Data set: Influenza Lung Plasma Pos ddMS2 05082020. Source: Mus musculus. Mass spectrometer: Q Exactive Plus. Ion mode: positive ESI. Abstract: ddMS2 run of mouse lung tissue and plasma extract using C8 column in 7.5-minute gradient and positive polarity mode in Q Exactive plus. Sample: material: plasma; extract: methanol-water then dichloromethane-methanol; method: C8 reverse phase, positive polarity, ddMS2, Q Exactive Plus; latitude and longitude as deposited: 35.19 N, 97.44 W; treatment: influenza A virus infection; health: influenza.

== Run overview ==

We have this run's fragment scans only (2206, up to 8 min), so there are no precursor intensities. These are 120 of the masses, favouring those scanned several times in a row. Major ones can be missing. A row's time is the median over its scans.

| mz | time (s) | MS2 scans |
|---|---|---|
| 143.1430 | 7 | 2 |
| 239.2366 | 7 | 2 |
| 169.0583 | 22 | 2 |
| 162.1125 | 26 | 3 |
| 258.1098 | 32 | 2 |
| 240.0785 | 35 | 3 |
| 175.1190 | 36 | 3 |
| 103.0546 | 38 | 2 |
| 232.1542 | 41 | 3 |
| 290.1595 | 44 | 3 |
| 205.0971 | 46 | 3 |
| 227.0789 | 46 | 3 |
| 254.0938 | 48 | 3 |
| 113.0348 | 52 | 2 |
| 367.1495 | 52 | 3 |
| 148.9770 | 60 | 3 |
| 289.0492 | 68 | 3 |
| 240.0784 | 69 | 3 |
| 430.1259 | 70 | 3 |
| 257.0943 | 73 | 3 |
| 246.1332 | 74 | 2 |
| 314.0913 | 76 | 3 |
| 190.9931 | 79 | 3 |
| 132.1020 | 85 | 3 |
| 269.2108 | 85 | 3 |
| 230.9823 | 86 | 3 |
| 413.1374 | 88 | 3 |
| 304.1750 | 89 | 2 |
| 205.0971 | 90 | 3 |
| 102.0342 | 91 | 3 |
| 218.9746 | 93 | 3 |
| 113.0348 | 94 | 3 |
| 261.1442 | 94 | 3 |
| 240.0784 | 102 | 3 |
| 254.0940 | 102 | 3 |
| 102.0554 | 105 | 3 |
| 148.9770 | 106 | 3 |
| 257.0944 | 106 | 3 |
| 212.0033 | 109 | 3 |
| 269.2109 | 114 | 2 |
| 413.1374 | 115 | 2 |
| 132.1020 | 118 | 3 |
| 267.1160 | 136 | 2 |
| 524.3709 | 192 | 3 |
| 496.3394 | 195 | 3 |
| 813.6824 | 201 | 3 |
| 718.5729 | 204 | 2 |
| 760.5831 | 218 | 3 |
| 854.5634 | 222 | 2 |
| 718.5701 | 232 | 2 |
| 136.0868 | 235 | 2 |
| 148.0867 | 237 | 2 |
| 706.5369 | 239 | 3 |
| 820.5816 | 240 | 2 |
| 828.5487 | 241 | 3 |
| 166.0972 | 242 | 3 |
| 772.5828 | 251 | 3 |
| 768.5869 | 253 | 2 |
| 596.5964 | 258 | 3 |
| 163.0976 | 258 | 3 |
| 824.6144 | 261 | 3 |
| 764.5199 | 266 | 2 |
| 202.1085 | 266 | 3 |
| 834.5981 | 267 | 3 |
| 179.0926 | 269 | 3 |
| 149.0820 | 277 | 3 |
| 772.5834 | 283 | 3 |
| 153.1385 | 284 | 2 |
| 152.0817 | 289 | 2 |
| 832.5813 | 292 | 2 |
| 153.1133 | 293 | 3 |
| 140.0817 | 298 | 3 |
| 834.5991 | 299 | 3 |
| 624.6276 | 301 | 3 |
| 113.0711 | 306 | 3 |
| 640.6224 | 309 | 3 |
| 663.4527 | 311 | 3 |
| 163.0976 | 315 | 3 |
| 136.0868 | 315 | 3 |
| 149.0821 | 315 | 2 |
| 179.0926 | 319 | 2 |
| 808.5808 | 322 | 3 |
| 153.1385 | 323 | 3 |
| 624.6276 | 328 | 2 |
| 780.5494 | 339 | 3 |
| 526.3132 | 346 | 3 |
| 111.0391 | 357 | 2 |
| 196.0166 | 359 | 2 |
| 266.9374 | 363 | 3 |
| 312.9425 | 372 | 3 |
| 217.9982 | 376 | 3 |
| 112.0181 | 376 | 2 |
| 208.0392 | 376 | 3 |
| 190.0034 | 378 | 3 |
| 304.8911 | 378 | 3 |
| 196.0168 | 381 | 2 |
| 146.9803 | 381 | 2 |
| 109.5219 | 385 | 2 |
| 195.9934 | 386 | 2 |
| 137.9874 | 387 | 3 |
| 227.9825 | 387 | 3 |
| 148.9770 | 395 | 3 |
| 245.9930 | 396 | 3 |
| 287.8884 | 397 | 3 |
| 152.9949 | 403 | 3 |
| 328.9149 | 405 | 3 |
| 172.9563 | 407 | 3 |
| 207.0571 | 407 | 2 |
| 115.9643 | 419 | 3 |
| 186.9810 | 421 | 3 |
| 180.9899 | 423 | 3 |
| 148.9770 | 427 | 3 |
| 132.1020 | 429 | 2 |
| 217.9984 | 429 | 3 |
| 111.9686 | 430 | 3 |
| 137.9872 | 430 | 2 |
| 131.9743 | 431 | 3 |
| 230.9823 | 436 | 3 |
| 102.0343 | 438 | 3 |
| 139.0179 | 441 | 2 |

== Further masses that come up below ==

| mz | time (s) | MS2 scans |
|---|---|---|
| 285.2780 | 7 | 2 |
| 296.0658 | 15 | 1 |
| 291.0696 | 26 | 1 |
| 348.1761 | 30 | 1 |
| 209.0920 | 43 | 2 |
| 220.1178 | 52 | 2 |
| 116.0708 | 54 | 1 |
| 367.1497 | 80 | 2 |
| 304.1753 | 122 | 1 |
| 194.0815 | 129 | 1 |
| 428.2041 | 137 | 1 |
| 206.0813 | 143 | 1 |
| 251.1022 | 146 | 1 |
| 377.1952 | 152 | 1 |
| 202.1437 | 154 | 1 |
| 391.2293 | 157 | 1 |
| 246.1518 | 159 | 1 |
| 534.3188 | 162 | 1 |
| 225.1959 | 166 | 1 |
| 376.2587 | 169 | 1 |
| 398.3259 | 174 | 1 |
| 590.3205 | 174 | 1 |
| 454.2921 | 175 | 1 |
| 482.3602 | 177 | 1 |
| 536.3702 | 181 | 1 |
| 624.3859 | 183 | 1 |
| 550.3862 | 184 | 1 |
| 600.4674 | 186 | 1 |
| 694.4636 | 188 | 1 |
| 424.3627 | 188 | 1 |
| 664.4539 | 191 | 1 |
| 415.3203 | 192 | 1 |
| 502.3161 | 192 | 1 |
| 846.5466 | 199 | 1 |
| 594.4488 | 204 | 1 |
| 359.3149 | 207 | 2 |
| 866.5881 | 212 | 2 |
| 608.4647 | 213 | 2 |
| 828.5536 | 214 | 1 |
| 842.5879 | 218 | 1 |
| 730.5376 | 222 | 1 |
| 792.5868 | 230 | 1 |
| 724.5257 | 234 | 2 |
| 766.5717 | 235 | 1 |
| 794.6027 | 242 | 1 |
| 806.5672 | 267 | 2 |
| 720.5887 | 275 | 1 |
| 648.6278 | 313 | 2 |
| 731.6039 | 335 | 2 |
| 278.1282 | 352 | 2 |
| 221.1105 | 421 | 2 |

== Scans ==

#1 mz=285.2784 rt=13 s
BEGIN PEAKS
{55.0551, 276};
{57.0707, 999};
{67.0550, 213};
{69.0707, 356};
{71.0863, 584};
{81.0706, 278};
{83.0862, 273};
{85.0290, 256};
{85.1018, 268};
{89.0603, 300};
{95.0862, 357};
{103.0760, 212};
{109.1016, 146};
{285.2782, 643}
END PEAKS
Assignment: Tentative: Methyl heptadecanoate (C18H36O2, [M+H]+), C(CCCCCCCCCCCC)CCCC(=O)OC, or a close isomer. Lipid shorthand: FA 17:0 methyl ester. The spectrum does not place double bonds or branches.
Peak assignments:
285.2782 = precursor
103.0760 = C5H11O2+
95.0862 = C7H11+
83.0862 = C6H11+
81.0706 = C6H9+
71.0863 = C5H11+
69.0707 = C5H9+
67.0550 = C5H7+
57.0707 = C4H9+

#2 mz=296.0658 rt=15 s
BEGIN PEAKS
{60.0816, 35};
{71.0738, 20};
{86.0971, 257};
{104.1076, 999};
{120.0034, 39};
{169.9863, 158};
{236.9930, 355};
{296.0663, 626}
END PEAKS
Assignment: [M+K]+ of C8H20NO6P, probably Glycero-3-phosphocholine, C[N+](C)(C)CCOP(=O)([O-])OCC(O)CO. Estimated probability 0.79.
Ranked candidates for C8H20NO6P [M+K]+:
Glycero-3-phosphocholine, C[N+](C)(C)CCOP(=O)([O-])OCC(O)CO, p=79%
none of these, p=21%
Peak assignments:
296.0663 = precursor
236.9930 = C5H11KO6P+ (C3H9N lost)
104.1076 = C5H14NO+ choline
86.0971 = C5H12N+

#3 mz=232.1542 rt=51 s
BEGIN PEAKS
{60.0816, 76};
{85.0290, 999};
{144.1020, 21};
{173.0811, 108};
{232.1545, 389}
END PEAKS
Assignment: CAR 4:0, C11H22NO4, [M]+ (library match).
Peak assignments:
232.1545 = precursor
173.0811 = C8H13O4+ (C3H9N lost)
144.1020 = C7H14NO2+ (C4H8O2 lost)
85.0290 = C4H5O2+
60.0816 = C3H10N+

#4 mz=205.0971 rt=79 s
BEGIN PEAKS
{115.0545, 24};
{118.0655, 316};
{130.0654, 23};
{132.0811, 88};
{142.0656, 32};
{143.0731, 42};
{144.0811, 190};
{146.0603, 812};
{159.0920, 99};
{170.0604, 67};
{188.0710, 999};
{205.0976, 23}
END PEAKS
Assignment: Putatively Tryptophan (C11H12N2O2, [M+H]+): NC(Cc1c[nH]c2ccccc12)C(=O)O Could also be O=C(O)CNCc1c[nH]c2ccccc12.
Peak assignments:
205.0976 = precursor
188.0710 = C11H10NO2+ (NH3 lost)
170.0604 = C11H8NO+ (H2O + NH3 lost)
159.0920 = C10H11N2+ (CH2O2 lost)
146.0603 = C9H8NO+ (C2H5NO lost)
144.0811 = C10H10N+ (CH3NO2 lost)
142.0656 = C10H8N+ (CH5NO2 lost)
132.0811 = C9H10N+ (C2H3NO2 lost)
130.0654 = C9H8N+ (C2H5NO2 lost)
118.0655 = C8H8N+ (C3H5NO2 lost)
115.0545 = C9H7+ (C2H6N2O2 lost)

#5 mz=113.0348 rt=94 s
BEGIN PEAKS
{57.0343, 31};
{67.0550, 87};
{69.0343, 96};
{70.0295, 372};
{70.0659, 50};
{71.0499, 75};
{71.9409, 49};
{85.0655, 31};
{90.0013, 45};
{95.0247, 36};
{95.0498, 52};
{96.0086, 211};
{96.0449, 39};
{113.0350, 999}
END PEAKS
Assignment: [M+H]+ of C4H4N2O2, probably Uracil, O=c1cc[nH]c(=O)[nH]1. Estimated probability 0.80. Likely class: Diazines.
Ranked candidates for C4H4N2O2 [M+H]+:
Uracil, O=c1cc[nH]c(=O)[nH]1, p=80%
none of these, p=20%
Peak assignments:
113.0350 = precursor
96.0086 = C4H2NO2+ (NH3 lost)
95.0247 = C4H3N2O+ (H2O lost)
70.0295 = C3H4NO+ (HNCO lost)
57.0343 = C3H5O+ (CN2O lost)

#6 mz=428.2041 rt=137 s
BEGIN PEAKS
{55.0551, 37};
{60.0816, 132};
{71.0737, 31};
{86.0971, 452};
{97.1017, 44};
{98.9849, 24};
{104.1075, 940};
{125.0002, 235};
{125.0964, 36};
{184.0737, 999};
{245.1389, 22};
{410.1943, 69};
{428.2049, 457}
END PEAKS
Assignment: Likely the lipid LPC 9:1;O2 (C17H34NO9P, [M+H]+). Estimated probability 0.78.
Peak assignments:
428.2049 = precursor
410.1943 = C17H33NO8P+ (H2O lost)
184.0737 = C5H15NO4P+
125.0002 = C2H6O4P+
104.1075 = C5H14NO+
97.1017 = C7H13+
86.0971 = C5H12N+
60.0816 = C3H10N+

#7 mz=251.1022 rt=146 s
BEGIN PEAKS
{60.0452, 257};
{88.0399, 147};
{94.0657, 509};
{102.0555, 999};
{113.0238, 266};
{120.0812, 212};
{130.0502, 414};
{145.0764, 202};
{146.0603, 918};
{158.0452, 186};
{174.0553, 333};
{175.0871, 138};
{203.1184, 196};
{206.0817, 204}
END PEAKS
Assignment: [M+H]+ of C12H14N2O4; a weak lead is methyl 4-(2-aminophenyl)-2-formamido-4-oxobutanoate, COC(=O)C(CC(=O)c1ccccc1N)NC=O or something close to it. Estimated probability 0.51.
Ranked candidates for C12H14N2O4 [M+H]+:
methyl 4-(2-aminophenyl)-2-formamido-4-oxobutanoate, COC(=O)C(CC(=O)c1ccccc1N)NC=O, p=34%
none of these, p=66%
Peak assignments:
206.0817 = C11H12NO3+ (CH3NO lost)
175.0871 = C10H11N2O+ (C2H4O3 lost)
174.0553 = C10H8NO2+ (C2H7NO2 lost)
158.0452 = C6H8NO4+ (C6H7N lost)
146.0603 = C9H8NO+
145.0764 = C9H9N2+
130.0502 = C5H8NO3+
120.0812 = C8H10N+
113.0238 = C5H5O3+
102.0555 = C4H8NO2+
94.0657 = C6H8N+
88.0399 = C3H6NO2+
60.0452 = C2H6NO+

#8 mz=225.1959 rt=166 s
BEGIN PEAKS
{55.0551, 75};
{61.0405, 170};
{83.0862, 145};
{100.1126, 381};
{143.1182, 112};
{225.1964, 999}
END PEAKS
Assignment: Neutral formula C13H24N2O ([M+H]+); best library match Dicyclohexylurea, SMILES O=C(NC1CCCCC1)NC1CCCCC1. Regioisomers cannot be ruled out by MS2.
Peak assignments:
225.1964 = precursor
143.1182 = C7H15N2O+ (C6H10 lost)
100.1126 = C6H14N+
83.0862 = C6H11+
55.0551 = C4H7+

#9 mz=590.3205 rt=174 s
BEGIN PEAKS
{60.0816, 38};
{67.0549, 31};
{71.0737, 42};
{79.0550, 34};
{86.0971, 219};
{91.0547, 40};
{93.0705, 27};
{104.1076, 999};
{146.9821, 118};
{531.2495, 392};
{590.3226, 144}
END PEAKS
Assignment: A weak lead: LPC 22:6, C30H50NO7P, [M+Na]+. Estimated probability 0.70.
Peak assignments:
590.3226 = precursor
531.2495 = C27H41NaO7P+ (C3H9N lost)
146.9821 = C2H5NaO4P+
104.1076 = C5H14NO+
91.0547 = C7H7+
86.0971 = C5H12N+

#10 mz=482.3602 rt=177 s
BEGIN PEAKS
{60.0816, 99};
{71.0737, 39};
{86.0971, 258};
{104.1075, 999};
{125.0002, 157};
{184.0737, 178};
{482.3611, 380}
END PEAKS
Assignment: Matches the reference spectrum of LPC O-16:0: C24H52NO6P, ion [M+H]+. Branching and the place of the chain on the backbone are not determined.
Peak assignments:
482.3611 = precursor
184.0737 = C5H15NO4P+
125.0002 = C2H6O4P+
104.1075 = C5H14NO+
86.0971 = C5H12N+
60.0816 = C3H10N+

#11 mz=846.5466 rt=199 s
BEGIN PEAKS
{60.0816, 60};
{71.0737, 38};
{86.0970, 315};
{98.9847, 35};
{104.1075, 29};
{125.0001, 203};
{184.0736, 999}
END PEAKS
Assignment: A weak lead: PC 36:4;O4, C44H80NO12P, [M+H]+. Estimated probability 0.51.
Peak assignments:
184.0736 = C5H15NO4P+
125.0001 = C2H6O4P+
86.0970 = C5H12N+
60.0816 = C3H10N+

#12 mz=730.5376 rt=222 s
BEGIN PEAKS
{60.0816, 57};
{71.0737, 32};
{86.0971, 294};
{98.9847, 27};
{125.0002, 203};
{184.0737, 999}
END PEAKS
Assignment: Lipid: PC 32:2 (C40H76NO8P, [M+H]+). Only the total of carbons and double bonds is known.
Peak assignments:
184.0737 = C5H15NO4P+
125.0002 = C2H6O4P+
86.0971 = C5H12N+
60.0816 = C3H10N+

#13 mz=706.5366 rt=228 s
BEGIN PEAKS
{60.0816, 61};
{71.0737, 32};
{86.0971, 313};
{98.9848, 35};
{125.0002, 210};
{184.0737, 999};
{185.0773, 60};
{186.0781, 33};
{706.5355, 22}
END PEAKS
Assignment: phosphatidylcholine; PC 30:0; C38H76NO8P; [M+H]+.
Peak assignments:
706.5355 = precursor
184.0737 = C5H15NO4P+
125.0002 = C2H6O4P+
86.0971 = C5H12N+
60.0816 = C3H10N+

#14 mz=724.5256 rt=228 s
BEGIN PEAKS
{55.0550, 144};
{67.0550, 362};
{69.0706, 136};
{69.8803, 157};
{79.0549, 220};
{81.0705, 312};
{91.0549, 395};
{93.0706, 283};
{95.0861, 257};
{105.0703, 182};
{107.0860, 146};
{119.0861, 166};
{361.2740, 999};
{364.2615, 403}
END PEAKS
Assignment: Lipid PE O-36:5 (C41H74NO7P, [M+H]+); chains and positions are not fixed. Estimated probability 0.97.
Peak assignments:
364.2615 = C18H39NO4P+
361.2740 = C23H37O3+
119.0861 = C9H11+
107.0860 = C8H11+
105.0703 = C8H9+
95.0861 = C7H11+
93.0706 = C7H9+
91.0549 = C7H7+
81.0705 = C6H9+
79.0549 = C6H7+
69.0706 = C5H9+
67.0550 = C5H7+
55.0550 = C4H7+

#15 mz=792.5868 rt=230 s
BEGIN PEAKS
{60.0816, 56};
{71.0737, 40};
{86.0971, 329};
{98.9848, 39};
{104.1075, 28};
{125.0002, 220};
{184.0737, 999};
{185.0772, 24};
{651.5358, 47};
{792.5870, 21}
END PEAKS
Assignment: Lipid: PC O-38:6 (C46H82NO7P, [M+H]+). Only the total of carbons and double bonds is known.
Peak assignments:
792.5870 = precursor
184.0737 = C5H15NO4P+
125.0002 = C2H6O4P+
86.0971 = C5H12N+
60.0816 = C3H10N+

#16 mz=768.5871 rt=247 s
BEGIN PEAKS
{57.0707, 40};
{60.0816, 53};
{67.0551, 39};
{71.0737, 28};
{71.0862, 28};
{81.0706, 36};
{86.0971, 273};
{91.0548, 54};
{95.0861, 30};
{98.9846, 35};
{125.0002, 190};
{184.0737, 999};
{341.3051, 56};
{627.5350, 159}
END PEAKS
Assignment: [M+H]+ of PC O-36:4, C44H82NO7P (rule-based lipid annotation). Sum composition; the individual chains are not resolved.
Peak assignments:
627.5350 = C41H71O4+
184.0737 = C5H15NO4P+
125.0002 = C2H6O4P+
91.0548 = C7H7+
86.0971 = C5H12N+
60.0816 = C3H10N+
57.0707 = C4H9+

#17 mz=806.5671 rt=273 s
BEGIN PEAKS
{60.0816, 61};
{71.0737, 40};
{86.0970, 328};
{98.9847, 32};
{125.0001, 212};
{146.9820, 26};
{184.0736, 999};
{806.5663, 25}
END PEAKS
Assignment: Lipid PC 38:6 (C46H80NO8P, [M+H]+); chains and positions are not fixed. Estimated probability 0.99.
Peak assignments:
806.5663 = precursor
184.0736 = C5H15NO4P+
125.0001 = C2H6O4P+
86.0970 = C5H12N+
60.0816 = C3H10N+

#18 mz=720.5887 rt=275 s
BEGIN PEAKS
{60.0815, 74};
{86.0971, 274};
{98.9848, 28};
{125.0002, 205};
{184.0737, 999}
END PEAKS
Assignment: Level 3: PC O-32:0 | C40H82NO7P | [M+H]+. Only the total of carbons and double bonds is known.
Peak assignments:
184.0737 = C5H15NO4P+
125.0002 = C2H6O4P+
86.0971 = C5H12N+
60.0815 = C3H10N+

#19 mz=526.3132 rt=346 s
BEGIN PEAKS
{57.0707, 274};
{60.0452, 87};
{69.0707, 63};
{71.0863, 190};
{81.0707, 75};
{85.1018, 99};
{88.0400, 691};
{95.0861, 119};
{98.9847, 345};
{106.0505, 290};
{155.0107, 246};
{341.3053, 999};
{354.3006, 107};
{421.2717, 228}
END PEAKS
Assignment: Lipid LPS 18:0 (C24H48NO9P, [M+H]+); chains and positions are not fixed. Estimated probability 0.95.
Peak assignments:
421.2717 = C21H42O6P+
354.3006 = C21H40NO3+
341.3053 = C21H41O3+
155.0107 = C3H8O5P+
106.0505 = C3H8NO3+
98.9847 = H4O4P+
95.0861 = C7H11+
88.0400 = C3H6NO2+
85.1018 = C6H13+
81.0707 = C6H9+
71.0863 = C5H11+
69.0707 = C5H9+
60.0452 = C2H6NO+
57.0707 = C4H9+

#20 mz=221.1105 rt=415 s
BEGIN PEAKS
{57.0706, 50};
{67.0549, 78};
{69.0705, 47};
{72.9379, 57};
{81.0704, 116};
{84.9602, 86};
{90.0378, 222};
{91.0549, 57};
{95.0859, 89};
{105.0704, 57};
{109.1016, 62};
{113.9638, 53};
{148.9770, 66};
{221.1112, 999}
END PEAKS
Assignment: C12H16N2S, seen as [M+H]+; assigned to Xylazine, Cc1cccc(C)c1NC1=NCCCS1. Estimated probability 0.91. Likely class: Benzene and substituted derivatives.
Ranked candidates for C12H16N2S [M+H]+:
Xylazine, Cc1cccc(C)c1NC1=NCCCS1, p=91%
none of these, p=9%
Peak assignments:
221.1112 = precursor
109.1016 = C8H13+
105.0704 = C8H9+
95.0859 = C7H11+
91.0549 = C7H7+
90.0378 = C3H8NS+
81.0704 = C6H9+
69.0705 = C5H9+
67.0549 = C5H7+
57.0706 = C4H9+

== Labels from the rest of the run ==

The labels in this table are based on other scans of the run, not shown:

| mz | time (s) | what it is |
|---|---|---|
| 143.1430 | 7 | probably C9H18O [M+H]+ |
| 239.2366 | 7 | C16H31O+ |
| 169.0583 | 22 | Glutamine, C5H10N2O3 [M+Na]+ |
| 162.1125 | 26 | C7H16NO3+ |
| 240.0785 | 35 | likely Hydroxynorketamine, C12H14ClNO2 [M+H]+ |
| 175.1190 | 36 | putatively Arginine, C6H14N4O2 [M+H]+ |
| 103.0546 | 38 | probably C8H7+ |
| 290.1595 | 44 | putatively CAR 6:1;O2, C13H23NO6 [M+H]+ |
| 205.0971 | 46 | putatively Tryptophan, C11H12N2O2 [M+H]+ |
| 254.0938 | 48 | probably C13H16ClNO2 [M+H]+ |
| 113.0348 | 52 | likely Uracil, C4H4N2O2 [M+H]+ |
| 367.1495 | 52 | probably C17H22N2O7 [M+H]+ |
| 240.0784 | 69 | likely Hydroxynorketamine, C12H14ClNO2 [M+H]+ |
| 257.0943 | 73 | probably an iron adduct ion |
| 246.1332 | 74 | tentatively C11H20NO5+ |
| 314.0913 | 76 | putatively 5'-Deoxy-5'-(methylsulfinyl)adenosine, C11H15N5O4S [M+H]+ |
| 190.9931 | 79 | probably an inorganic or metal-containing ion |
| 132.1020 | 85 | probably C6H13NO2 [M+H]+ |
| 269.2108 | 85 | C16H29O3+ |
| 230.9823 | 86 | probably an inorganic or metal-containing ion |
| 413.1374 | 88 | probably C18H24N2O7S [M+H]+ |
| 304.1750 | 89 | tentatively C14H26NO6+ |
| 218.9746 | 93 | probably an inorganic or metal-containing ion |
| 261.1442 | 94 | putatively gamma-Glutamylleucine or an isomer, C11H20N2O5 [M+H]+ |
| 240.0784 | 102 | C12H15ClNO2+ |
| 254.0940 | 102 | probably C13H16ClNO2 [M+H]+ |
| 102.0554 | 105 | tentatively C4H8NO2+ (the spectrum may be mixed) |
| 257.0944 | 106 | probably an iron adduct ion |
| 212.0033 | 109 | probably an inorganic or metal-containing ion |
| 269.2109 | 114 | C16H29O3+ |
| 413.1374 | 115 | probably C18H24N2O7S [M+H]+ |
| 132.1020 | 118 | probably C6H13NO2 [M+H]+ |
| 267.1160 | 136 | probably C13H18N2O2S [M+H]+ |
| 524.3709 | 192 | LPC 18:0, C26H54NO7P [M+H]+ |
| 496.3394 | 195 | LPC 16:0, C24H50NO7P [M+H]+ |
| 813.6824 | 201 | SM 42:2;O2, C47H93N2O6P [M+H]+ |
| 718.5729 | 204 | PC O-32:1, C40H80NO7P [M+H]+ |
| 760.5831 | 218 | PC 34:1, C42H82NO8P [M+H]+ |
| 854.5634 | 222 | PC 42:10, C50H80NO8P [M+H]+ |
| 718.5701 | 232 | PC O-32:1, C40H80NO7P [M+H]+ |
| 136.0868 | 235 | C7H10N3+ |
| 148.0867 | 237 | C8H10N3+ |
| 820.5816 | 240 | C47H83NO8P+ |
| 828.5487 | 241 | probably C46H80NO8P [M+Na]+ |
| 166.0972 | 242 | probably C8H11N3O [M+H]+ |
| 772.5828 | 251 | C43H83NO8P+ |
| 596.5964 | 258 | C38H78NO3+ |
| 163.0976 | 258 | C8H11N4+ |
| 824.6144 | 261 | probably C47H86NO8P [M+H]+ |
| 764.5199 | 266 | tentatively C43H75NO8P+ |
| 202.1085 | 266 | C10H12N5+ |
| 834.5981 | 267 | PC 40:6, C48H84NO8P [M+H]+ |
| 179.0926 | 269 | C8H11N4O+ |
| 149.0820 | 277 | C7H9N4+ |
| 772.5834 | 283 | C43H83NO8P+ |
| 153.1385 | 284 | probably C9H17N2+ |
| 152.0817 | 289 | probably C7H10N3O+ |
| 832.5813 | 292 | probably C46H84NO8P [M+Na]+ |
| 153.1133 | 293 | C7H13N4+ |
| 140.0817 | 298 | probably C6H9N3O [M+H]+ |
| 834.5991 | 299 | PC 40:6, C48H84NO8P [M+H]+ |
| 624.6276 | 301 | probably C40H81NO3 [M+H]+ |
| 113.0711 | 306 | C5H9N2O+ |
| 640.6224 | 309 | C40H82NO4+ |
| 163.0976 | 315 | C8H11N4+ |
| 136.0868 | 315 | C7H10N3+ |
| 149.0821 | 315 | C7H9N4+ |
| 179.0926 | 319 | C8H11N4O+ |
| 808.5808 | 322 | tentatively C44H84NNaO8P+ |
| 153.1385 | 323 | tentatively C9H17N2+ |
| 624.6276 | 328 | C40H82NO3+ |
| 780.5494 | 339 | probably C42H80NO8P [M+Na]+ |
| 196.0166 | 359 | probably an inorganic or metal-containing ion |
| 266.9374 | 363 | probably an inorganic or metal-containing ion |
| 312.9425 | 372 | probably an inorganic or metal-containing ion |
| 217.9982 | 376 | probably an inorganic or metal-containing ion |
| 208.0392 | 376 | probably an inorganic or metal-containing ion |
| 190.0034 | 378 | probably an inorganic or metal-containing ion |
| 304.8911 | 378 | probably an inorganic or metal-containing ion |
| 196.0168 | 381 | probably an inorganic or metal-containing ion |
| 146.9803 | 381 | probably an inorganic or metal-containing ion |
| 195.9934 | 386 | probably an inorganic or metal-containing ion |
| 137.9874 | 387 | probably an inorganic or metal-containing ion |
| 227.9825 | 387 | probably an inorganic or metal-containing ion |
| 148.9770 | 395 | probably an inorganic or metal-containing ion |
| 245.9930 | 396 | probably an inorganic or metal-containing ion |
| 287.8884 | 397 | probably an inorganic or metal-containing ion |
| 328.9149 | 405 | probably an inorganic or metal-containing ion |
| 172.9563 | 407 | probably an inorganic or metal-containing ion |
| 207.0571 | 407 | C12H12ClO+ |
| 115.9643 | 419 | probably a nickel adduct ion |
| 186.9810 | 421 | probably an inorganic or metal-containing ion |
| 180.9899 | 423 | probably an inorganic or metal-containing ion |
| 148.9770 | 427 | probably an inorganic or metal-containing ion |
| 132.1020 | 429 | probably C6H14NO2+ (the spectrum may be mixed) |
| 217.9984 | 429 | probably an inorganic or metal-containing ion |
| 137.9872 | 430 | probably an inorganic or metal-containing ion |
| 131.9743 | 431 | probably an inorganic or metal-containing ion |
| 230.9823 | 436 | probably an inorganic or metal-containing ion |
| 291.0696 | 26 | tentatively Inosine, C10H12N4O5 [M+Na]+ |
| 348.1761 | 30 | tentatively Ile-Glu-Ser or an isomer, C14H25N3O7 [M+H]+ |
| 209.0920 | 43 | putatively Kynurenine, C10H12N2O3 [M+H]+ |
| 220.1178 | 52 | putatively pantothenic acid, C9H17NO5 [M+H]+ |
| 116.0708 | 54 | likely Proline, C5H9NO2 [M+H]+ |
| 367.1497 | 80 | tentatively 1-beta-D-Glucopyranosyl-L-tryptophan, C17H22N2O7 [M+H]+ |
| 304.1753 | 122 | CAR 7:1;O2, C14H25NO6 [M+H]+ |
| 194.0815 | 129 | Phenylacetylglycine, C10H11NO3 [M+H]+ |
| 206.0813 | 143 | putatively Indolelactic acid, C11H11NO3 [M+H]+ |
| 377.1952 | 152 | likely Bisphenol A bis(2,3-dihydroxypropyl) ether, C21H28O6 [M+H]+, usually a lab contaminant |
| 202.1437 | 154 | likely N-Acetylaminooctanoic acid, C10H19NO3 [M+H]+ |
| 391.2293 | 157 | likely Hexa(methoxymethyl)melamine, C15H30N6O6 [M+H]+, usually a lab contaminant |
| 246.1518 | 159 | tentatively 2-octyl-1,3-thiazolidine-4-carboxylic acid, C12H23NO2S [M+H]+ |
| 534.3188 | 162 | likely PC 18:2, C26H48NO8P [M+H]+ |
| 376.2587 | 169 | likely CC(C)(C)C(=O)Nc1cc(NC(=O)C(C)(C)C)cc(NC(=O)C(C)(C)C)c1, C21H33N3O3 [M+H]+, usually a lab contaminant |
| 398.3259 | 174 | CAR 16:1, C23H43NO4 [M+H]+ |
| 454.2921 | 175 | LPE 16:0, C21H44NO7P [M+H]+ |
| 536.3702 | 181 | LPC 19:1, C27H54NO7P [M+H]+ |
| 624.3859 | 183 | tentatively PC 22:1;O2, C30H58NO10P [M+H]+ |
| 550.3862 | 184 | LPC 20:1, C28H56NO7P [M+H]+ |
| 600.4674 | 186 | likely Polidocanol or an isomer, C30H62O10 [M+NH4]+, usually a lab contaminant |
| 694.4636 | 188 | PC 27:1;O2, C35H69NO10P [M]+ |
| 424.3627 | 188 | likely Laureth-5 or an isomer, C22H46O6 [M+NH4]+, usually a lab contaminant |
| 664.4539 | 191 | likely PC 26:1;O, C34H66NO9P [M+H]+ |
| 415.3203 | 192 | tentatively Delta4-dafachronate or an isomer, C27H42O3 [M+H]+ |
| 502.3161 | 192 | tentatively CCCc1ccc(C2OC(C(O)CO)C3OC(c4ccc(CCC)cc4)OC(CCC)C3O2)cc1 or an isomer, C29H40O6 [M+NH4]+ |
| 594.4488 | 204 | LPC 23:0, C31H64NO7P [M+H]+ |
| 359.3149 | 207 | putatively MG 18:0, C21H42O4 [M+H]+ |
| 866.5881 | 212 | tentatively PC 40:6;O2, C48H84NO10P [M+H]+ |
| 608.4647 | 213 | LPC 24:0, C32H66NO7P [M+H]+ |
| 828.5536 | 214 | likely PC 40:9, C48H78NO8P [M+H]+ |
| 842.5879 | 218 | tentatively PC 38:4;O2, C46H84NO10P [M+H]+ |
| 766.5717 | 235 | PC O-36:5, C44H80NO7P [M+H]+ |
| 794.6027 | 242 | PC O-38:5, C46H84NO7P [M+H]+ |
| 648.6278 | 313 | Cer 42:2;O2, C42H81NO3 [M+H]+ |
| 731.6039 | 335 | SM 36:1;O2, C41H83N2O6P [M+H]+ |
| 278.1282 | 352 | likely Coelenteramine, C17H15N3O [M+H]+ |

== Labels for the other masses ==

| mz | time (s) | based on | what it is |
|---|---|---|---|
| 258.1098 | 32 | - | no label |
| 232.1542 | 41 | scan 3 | putatively CAR 4:0, C11H22NO4 [M]+ |
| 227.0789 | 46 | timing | probably [M+Na]+ of the molecule that gives 205.0971 (putatively Tryptophan) |
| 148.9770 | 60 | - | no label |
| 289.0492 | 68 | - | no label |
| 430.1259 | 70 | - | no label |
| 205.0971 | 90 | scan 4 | putatively Tryptophan or an isomer, C11H12N2O2 [M+H]+ |
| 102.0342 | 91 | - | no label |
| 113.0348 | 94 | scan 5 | likely Uracil, C4H4N2O2 [M+H]+ |
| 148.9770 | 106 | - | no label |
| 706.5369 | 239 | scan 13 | PC 30:0, C38H76NO8P [M+H]+ |
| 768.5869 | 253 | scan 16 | PC O-36:4, C44H82NO7P [M+H]+ |
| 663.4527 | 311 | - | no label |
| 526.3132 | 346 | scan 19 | LPS 18:0, C24H48NO9P [M+H]+ |
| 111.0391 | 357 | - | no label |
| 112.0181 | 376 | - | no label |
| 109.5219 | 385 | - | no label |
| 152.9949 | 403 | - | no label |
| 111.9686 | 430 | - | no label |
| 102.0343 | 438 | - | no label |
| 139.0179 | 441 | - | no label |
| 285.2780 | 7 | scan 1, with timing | tentatively Methyl heptadecanoate or an isomer, C18H36O2 [M+H]+, often an added standard, though it may just be [2M+H]+ of the molecule that gives 143.1430 (C9H18O) |
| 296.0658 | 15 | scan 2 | likely Glycero-3-phosphocholine, C8H20NO6P [M+K]+ |
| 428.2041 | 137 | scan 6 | likely LPC 9:1;O2, C17H34NO9P [M+H]+ |
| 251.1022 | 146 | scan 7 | tentatively methyl 4-(2-aminophenyl)-2-formamido-4-oxobutanoate or an isomer, C12H14N2O4 [M+H]+ |
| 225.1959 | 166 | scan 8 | putatively Dicyclohexylurea, C13H24N2O [M+H]+, usually a lab contaminant |
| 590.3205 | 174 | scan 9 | tentatively LPC 22:6, C30H50NO7P [M+Na]+ |
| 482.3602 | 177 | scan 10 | putatively LPC O-16:0, C24H52NO6P [M+H]+ |
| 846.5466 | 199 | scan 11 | tentatively PC 36:4;O4, C44H80NO12P [M+H]+ |
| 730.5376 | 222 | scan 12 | PC 32:2, C40H76NO8P [M+H]+ |
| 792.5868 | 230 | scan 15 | PC O-38:6, C46H82NO7P [M+H]+ |
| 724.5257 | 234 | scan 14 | PE O-36:5, C41H74NO7P [M+H]+ |
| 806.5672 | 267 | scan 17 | PC 38:6, C46H80NO8P [M+H]+ |
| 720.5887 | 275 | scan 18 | PC O-32:0, C40H82NO7P [M+H]+ |
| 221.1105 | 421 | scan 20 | Xylazine, C12H16N2S [M+H]+ |

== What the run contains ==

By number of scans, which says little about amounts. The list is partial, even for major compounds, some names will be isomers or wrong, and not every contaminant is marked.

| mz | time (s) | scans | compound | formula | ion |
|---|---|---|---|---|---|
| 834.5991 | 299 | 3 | PC 40:6 | C48H84NO8P | [M+H]+ |
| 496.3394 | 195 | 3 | LPC 16:0 | C24H50NO7P | [M+H]+ |
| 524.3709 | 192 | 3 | LPC 18:0 | C26H54NO7P | [M+H]+ |
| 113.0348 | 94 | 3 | likely Uracil | C4H4N2O2 | [M+H]+ |
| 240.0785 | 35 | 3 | likely Hydroxynorketamine | C12H14ClNO2 | [M+H]+ |
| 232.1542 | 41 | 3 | putatively CAR 4:0 | C11H22NO4 | [M]+ |
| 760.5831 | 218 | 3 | PC 34:1 | C42H82NO8P | [M+H]+ |
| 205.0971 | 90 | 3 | putatively Tryptophan or an isomer | C11H12N2O2 | [M+H]+ |
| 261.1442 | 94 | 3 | putatively gamma-Glutamylleucine or an isomer | C11H20N2O5 | [M+H]+ |
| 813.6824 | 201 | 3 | SM 42:2;O2 | C47H93N2O6P | [M+H]+ |
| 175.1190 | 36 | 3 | putatively Arginine | C6H14N4O2 | [M+H]+ |
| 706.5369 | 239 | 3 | PC 30:0 | C38H76NO8P | [M+H]+ |
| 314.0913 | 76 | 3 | putatively 5'-Deoxy-5'-(methylsulfinyl)adenosine | C11H15N5O4S | [M+H]+ |
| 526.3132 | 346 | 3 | LPS 18:0 | C24H48NO9P | [M+H]+ |
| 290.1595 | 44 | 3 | putatively CAR 6:1;O2 | C13H23NO6 | [M+H]+ |
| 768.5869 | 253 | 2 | PC O-36:4 | C44H82NO7P | [M+H]+ |
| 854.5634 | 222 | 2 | PC 42:10 | C50H80NO8P | [M+H]+ |
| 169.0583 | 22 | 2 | Glutamine | C5H10N2O3 | [M+Na]+ |
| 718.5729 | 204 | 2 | PC O-32:1 | C40H80NO7P | [M+H]+ |
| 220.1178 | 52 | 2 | putatively pantothenic acid | C9H17NO5 | [M+H]+ |
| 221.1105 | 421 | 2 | Xylazine | C12H16N2S | [M+H]+ |
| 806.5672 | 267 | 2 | PC 38:6 | C46H80NO8P | [M+H]+ |
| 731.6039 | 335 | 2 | SM 36:1;O2 | C41H83N2O6P | [M+H]+ |
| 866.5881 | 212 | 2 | tentatively PC 40:6;O2 | C48H84NO10P | [M+H]+ |
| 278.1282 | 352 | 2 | likely Coelenteramine | C17H15N3O | [M+H]+ |
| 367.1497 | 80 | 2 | tentatively 1-beta-D-Glucopyranosyl-L-tryptophan | C17H22N2O7 | [M+H]+ |
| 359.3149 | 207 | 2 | putatively MG 18:0 | C21H42O4 | [M+H]+ |
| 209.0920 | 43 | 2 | putatively Kynurenine | C10H12N2O3 | [M+H]+ |
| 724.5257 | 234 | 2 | PE O-36:5 | C41H74NO7P | [M+H]+ |
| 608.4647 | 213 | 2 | LPC 24:0 | C32H66NO7P | [M+H]+ |
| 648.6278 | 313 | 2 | Cer 42:2;O2 | C42H81NO3 | [M+H]+ |
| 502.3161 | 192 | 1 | tentatively CCCc1ccc(C2OC(C(O)CO)C3OC(c4ccc(CCC)cc4)OC(CCC)C3O2)cc1 or an isomer | C29H40O6 | [M+NH4]+ |
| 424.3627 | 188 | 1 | likely Laureth-5 or an isomer, usually a lab contaminant | C22H46O6 | [M+NH4]+ |
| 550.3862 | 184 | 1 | LPC 20:1 | C28H56NO7P | [M+H]+ |
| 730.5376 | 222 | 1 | PC 32:2 | C40H76NO8P | [M+H]+ |
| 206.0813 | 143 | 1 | putatively Indolelactic acid | C11H11NO3 | [M+H]+ |
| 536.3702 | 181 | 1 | LPC 19:1 | C27H54NO7P | [M+H]+ |
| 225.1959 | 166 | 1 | putatively Dicyclohexylurea, usually a lab contaminant | C13H24N2O | [M+H]+ |
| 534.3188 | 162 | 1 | likely PC 18:2 | C26H48NO8P | [M+H]+ |
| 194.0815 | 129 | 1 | Phenylacetylglycine | C10H11NO3 | [M+H]+ |
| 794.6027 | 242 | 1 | PC O-38:5 | C46H84NO7P | [M+H]+ |
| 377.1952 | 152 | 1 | likely Bisphenol A bis(2,3-dihydroxypropyl) ether, usually a lab contaminant | C21H28O6 | [M+H]+ |
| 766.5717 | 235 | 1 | PC O-36:5 | C44H80NO7P | [M+H]+ |
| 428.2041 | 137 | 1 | likely LPC 9:1;O2 | C17H34NO9P | [M+H]+ |
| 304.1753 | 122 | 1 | CAR 7:1;O2 | C14H25NO6 | [M+H]+ |
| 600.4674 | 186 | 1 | likely Polidocanol or an isomer, usually a lab contaminant | C30H62O10 | [M+NH4]+ |
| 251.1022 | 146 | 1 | tentatively methyl 4-(2-aminophenyl)-2-formamido-4-oxobutanoate or an isomer | C12H14N2O4 | [M+H]+ |
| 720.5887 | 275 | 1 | PC O-32:0 | C40H82NO7P | [M+H]+ |
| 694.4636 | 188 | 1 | PC 27:1;O2 | C35H69NO10P | [M]+ |
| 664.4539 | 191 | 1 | likely PC 26:1;O | C34H66NO9P | [M+H]+ |
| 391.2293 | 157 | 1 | likely Hexa(methoxymethyl)melamine, usually a lab contaminant | C15H30N6O6 | [M+H]+ |
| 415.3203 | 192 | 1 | tentatively Delta4-dafachronate or an isomer | C27H42O3 | [M+H]+ |
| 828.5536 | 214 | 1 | likely PC 40:9 | C48H78NO8P | [M+H]+ |
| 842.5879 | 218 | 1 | tentatively PC 38:4;O2 | C46H84NO10P | [M+H]+ |
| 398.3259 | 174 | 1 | CAR 16:1 | C23H43NO4 | [M+H]+ |
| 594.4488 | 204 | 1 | LPC 23:0 | C31H64NO7P | [M+H]+ |
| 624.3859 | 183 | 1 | tentatively PC 22:1;O2 | C30H58NO10P | [M+H]+ |
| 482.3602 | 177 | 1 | putatively LPC O-16:0 | C24H52NO6P | [M+H]+ |
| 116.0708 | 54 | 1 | likely Proline | C5H9NO2 | [M+H]+ |
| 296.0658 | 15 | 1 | likely Glycero-3-phosphocholine | C8H20NO6P | [M+K]+ |
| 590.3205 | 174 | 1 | tentatively LPC 22:6 | C30H50NO7P | [M+Na]+ |
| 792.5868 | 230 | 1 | PC O-38:6 | C46H82NO7P | [M+H]+ |
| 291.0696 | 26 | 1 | tentatively Inosine | C10H12N4O5 | [M+Na]+ |
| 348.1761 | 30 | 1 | tentatively Ile-Glu-Ser or an isomer | C14H25N3O7 | [M+H]+ |
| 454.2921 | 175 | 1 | LPE 16:0 | C21H44NO7P | [M+H]+ |
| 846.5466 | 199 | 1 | tentatively PC 36:4;O4 | C44H80NO12P | [M+H]+ |
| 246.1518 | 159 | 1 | tentatively 2-octyl-1,3-thiazolidine-4-carboxylic acid | C12H23NO2S | [M+H]+ |
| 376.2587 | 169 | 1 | likely CC(C)(C)C(=O)Nc1cc(NC(=O)C(C)(C)C)cc(NC(=O)C(C)(C)C)c1, usually a lab contaminant | C21H33N3O3 | [M+H]+ |
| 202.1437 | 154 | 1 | likely N-Acetylaminooctanoic acid | C10H19NO3 | [M+H]+ |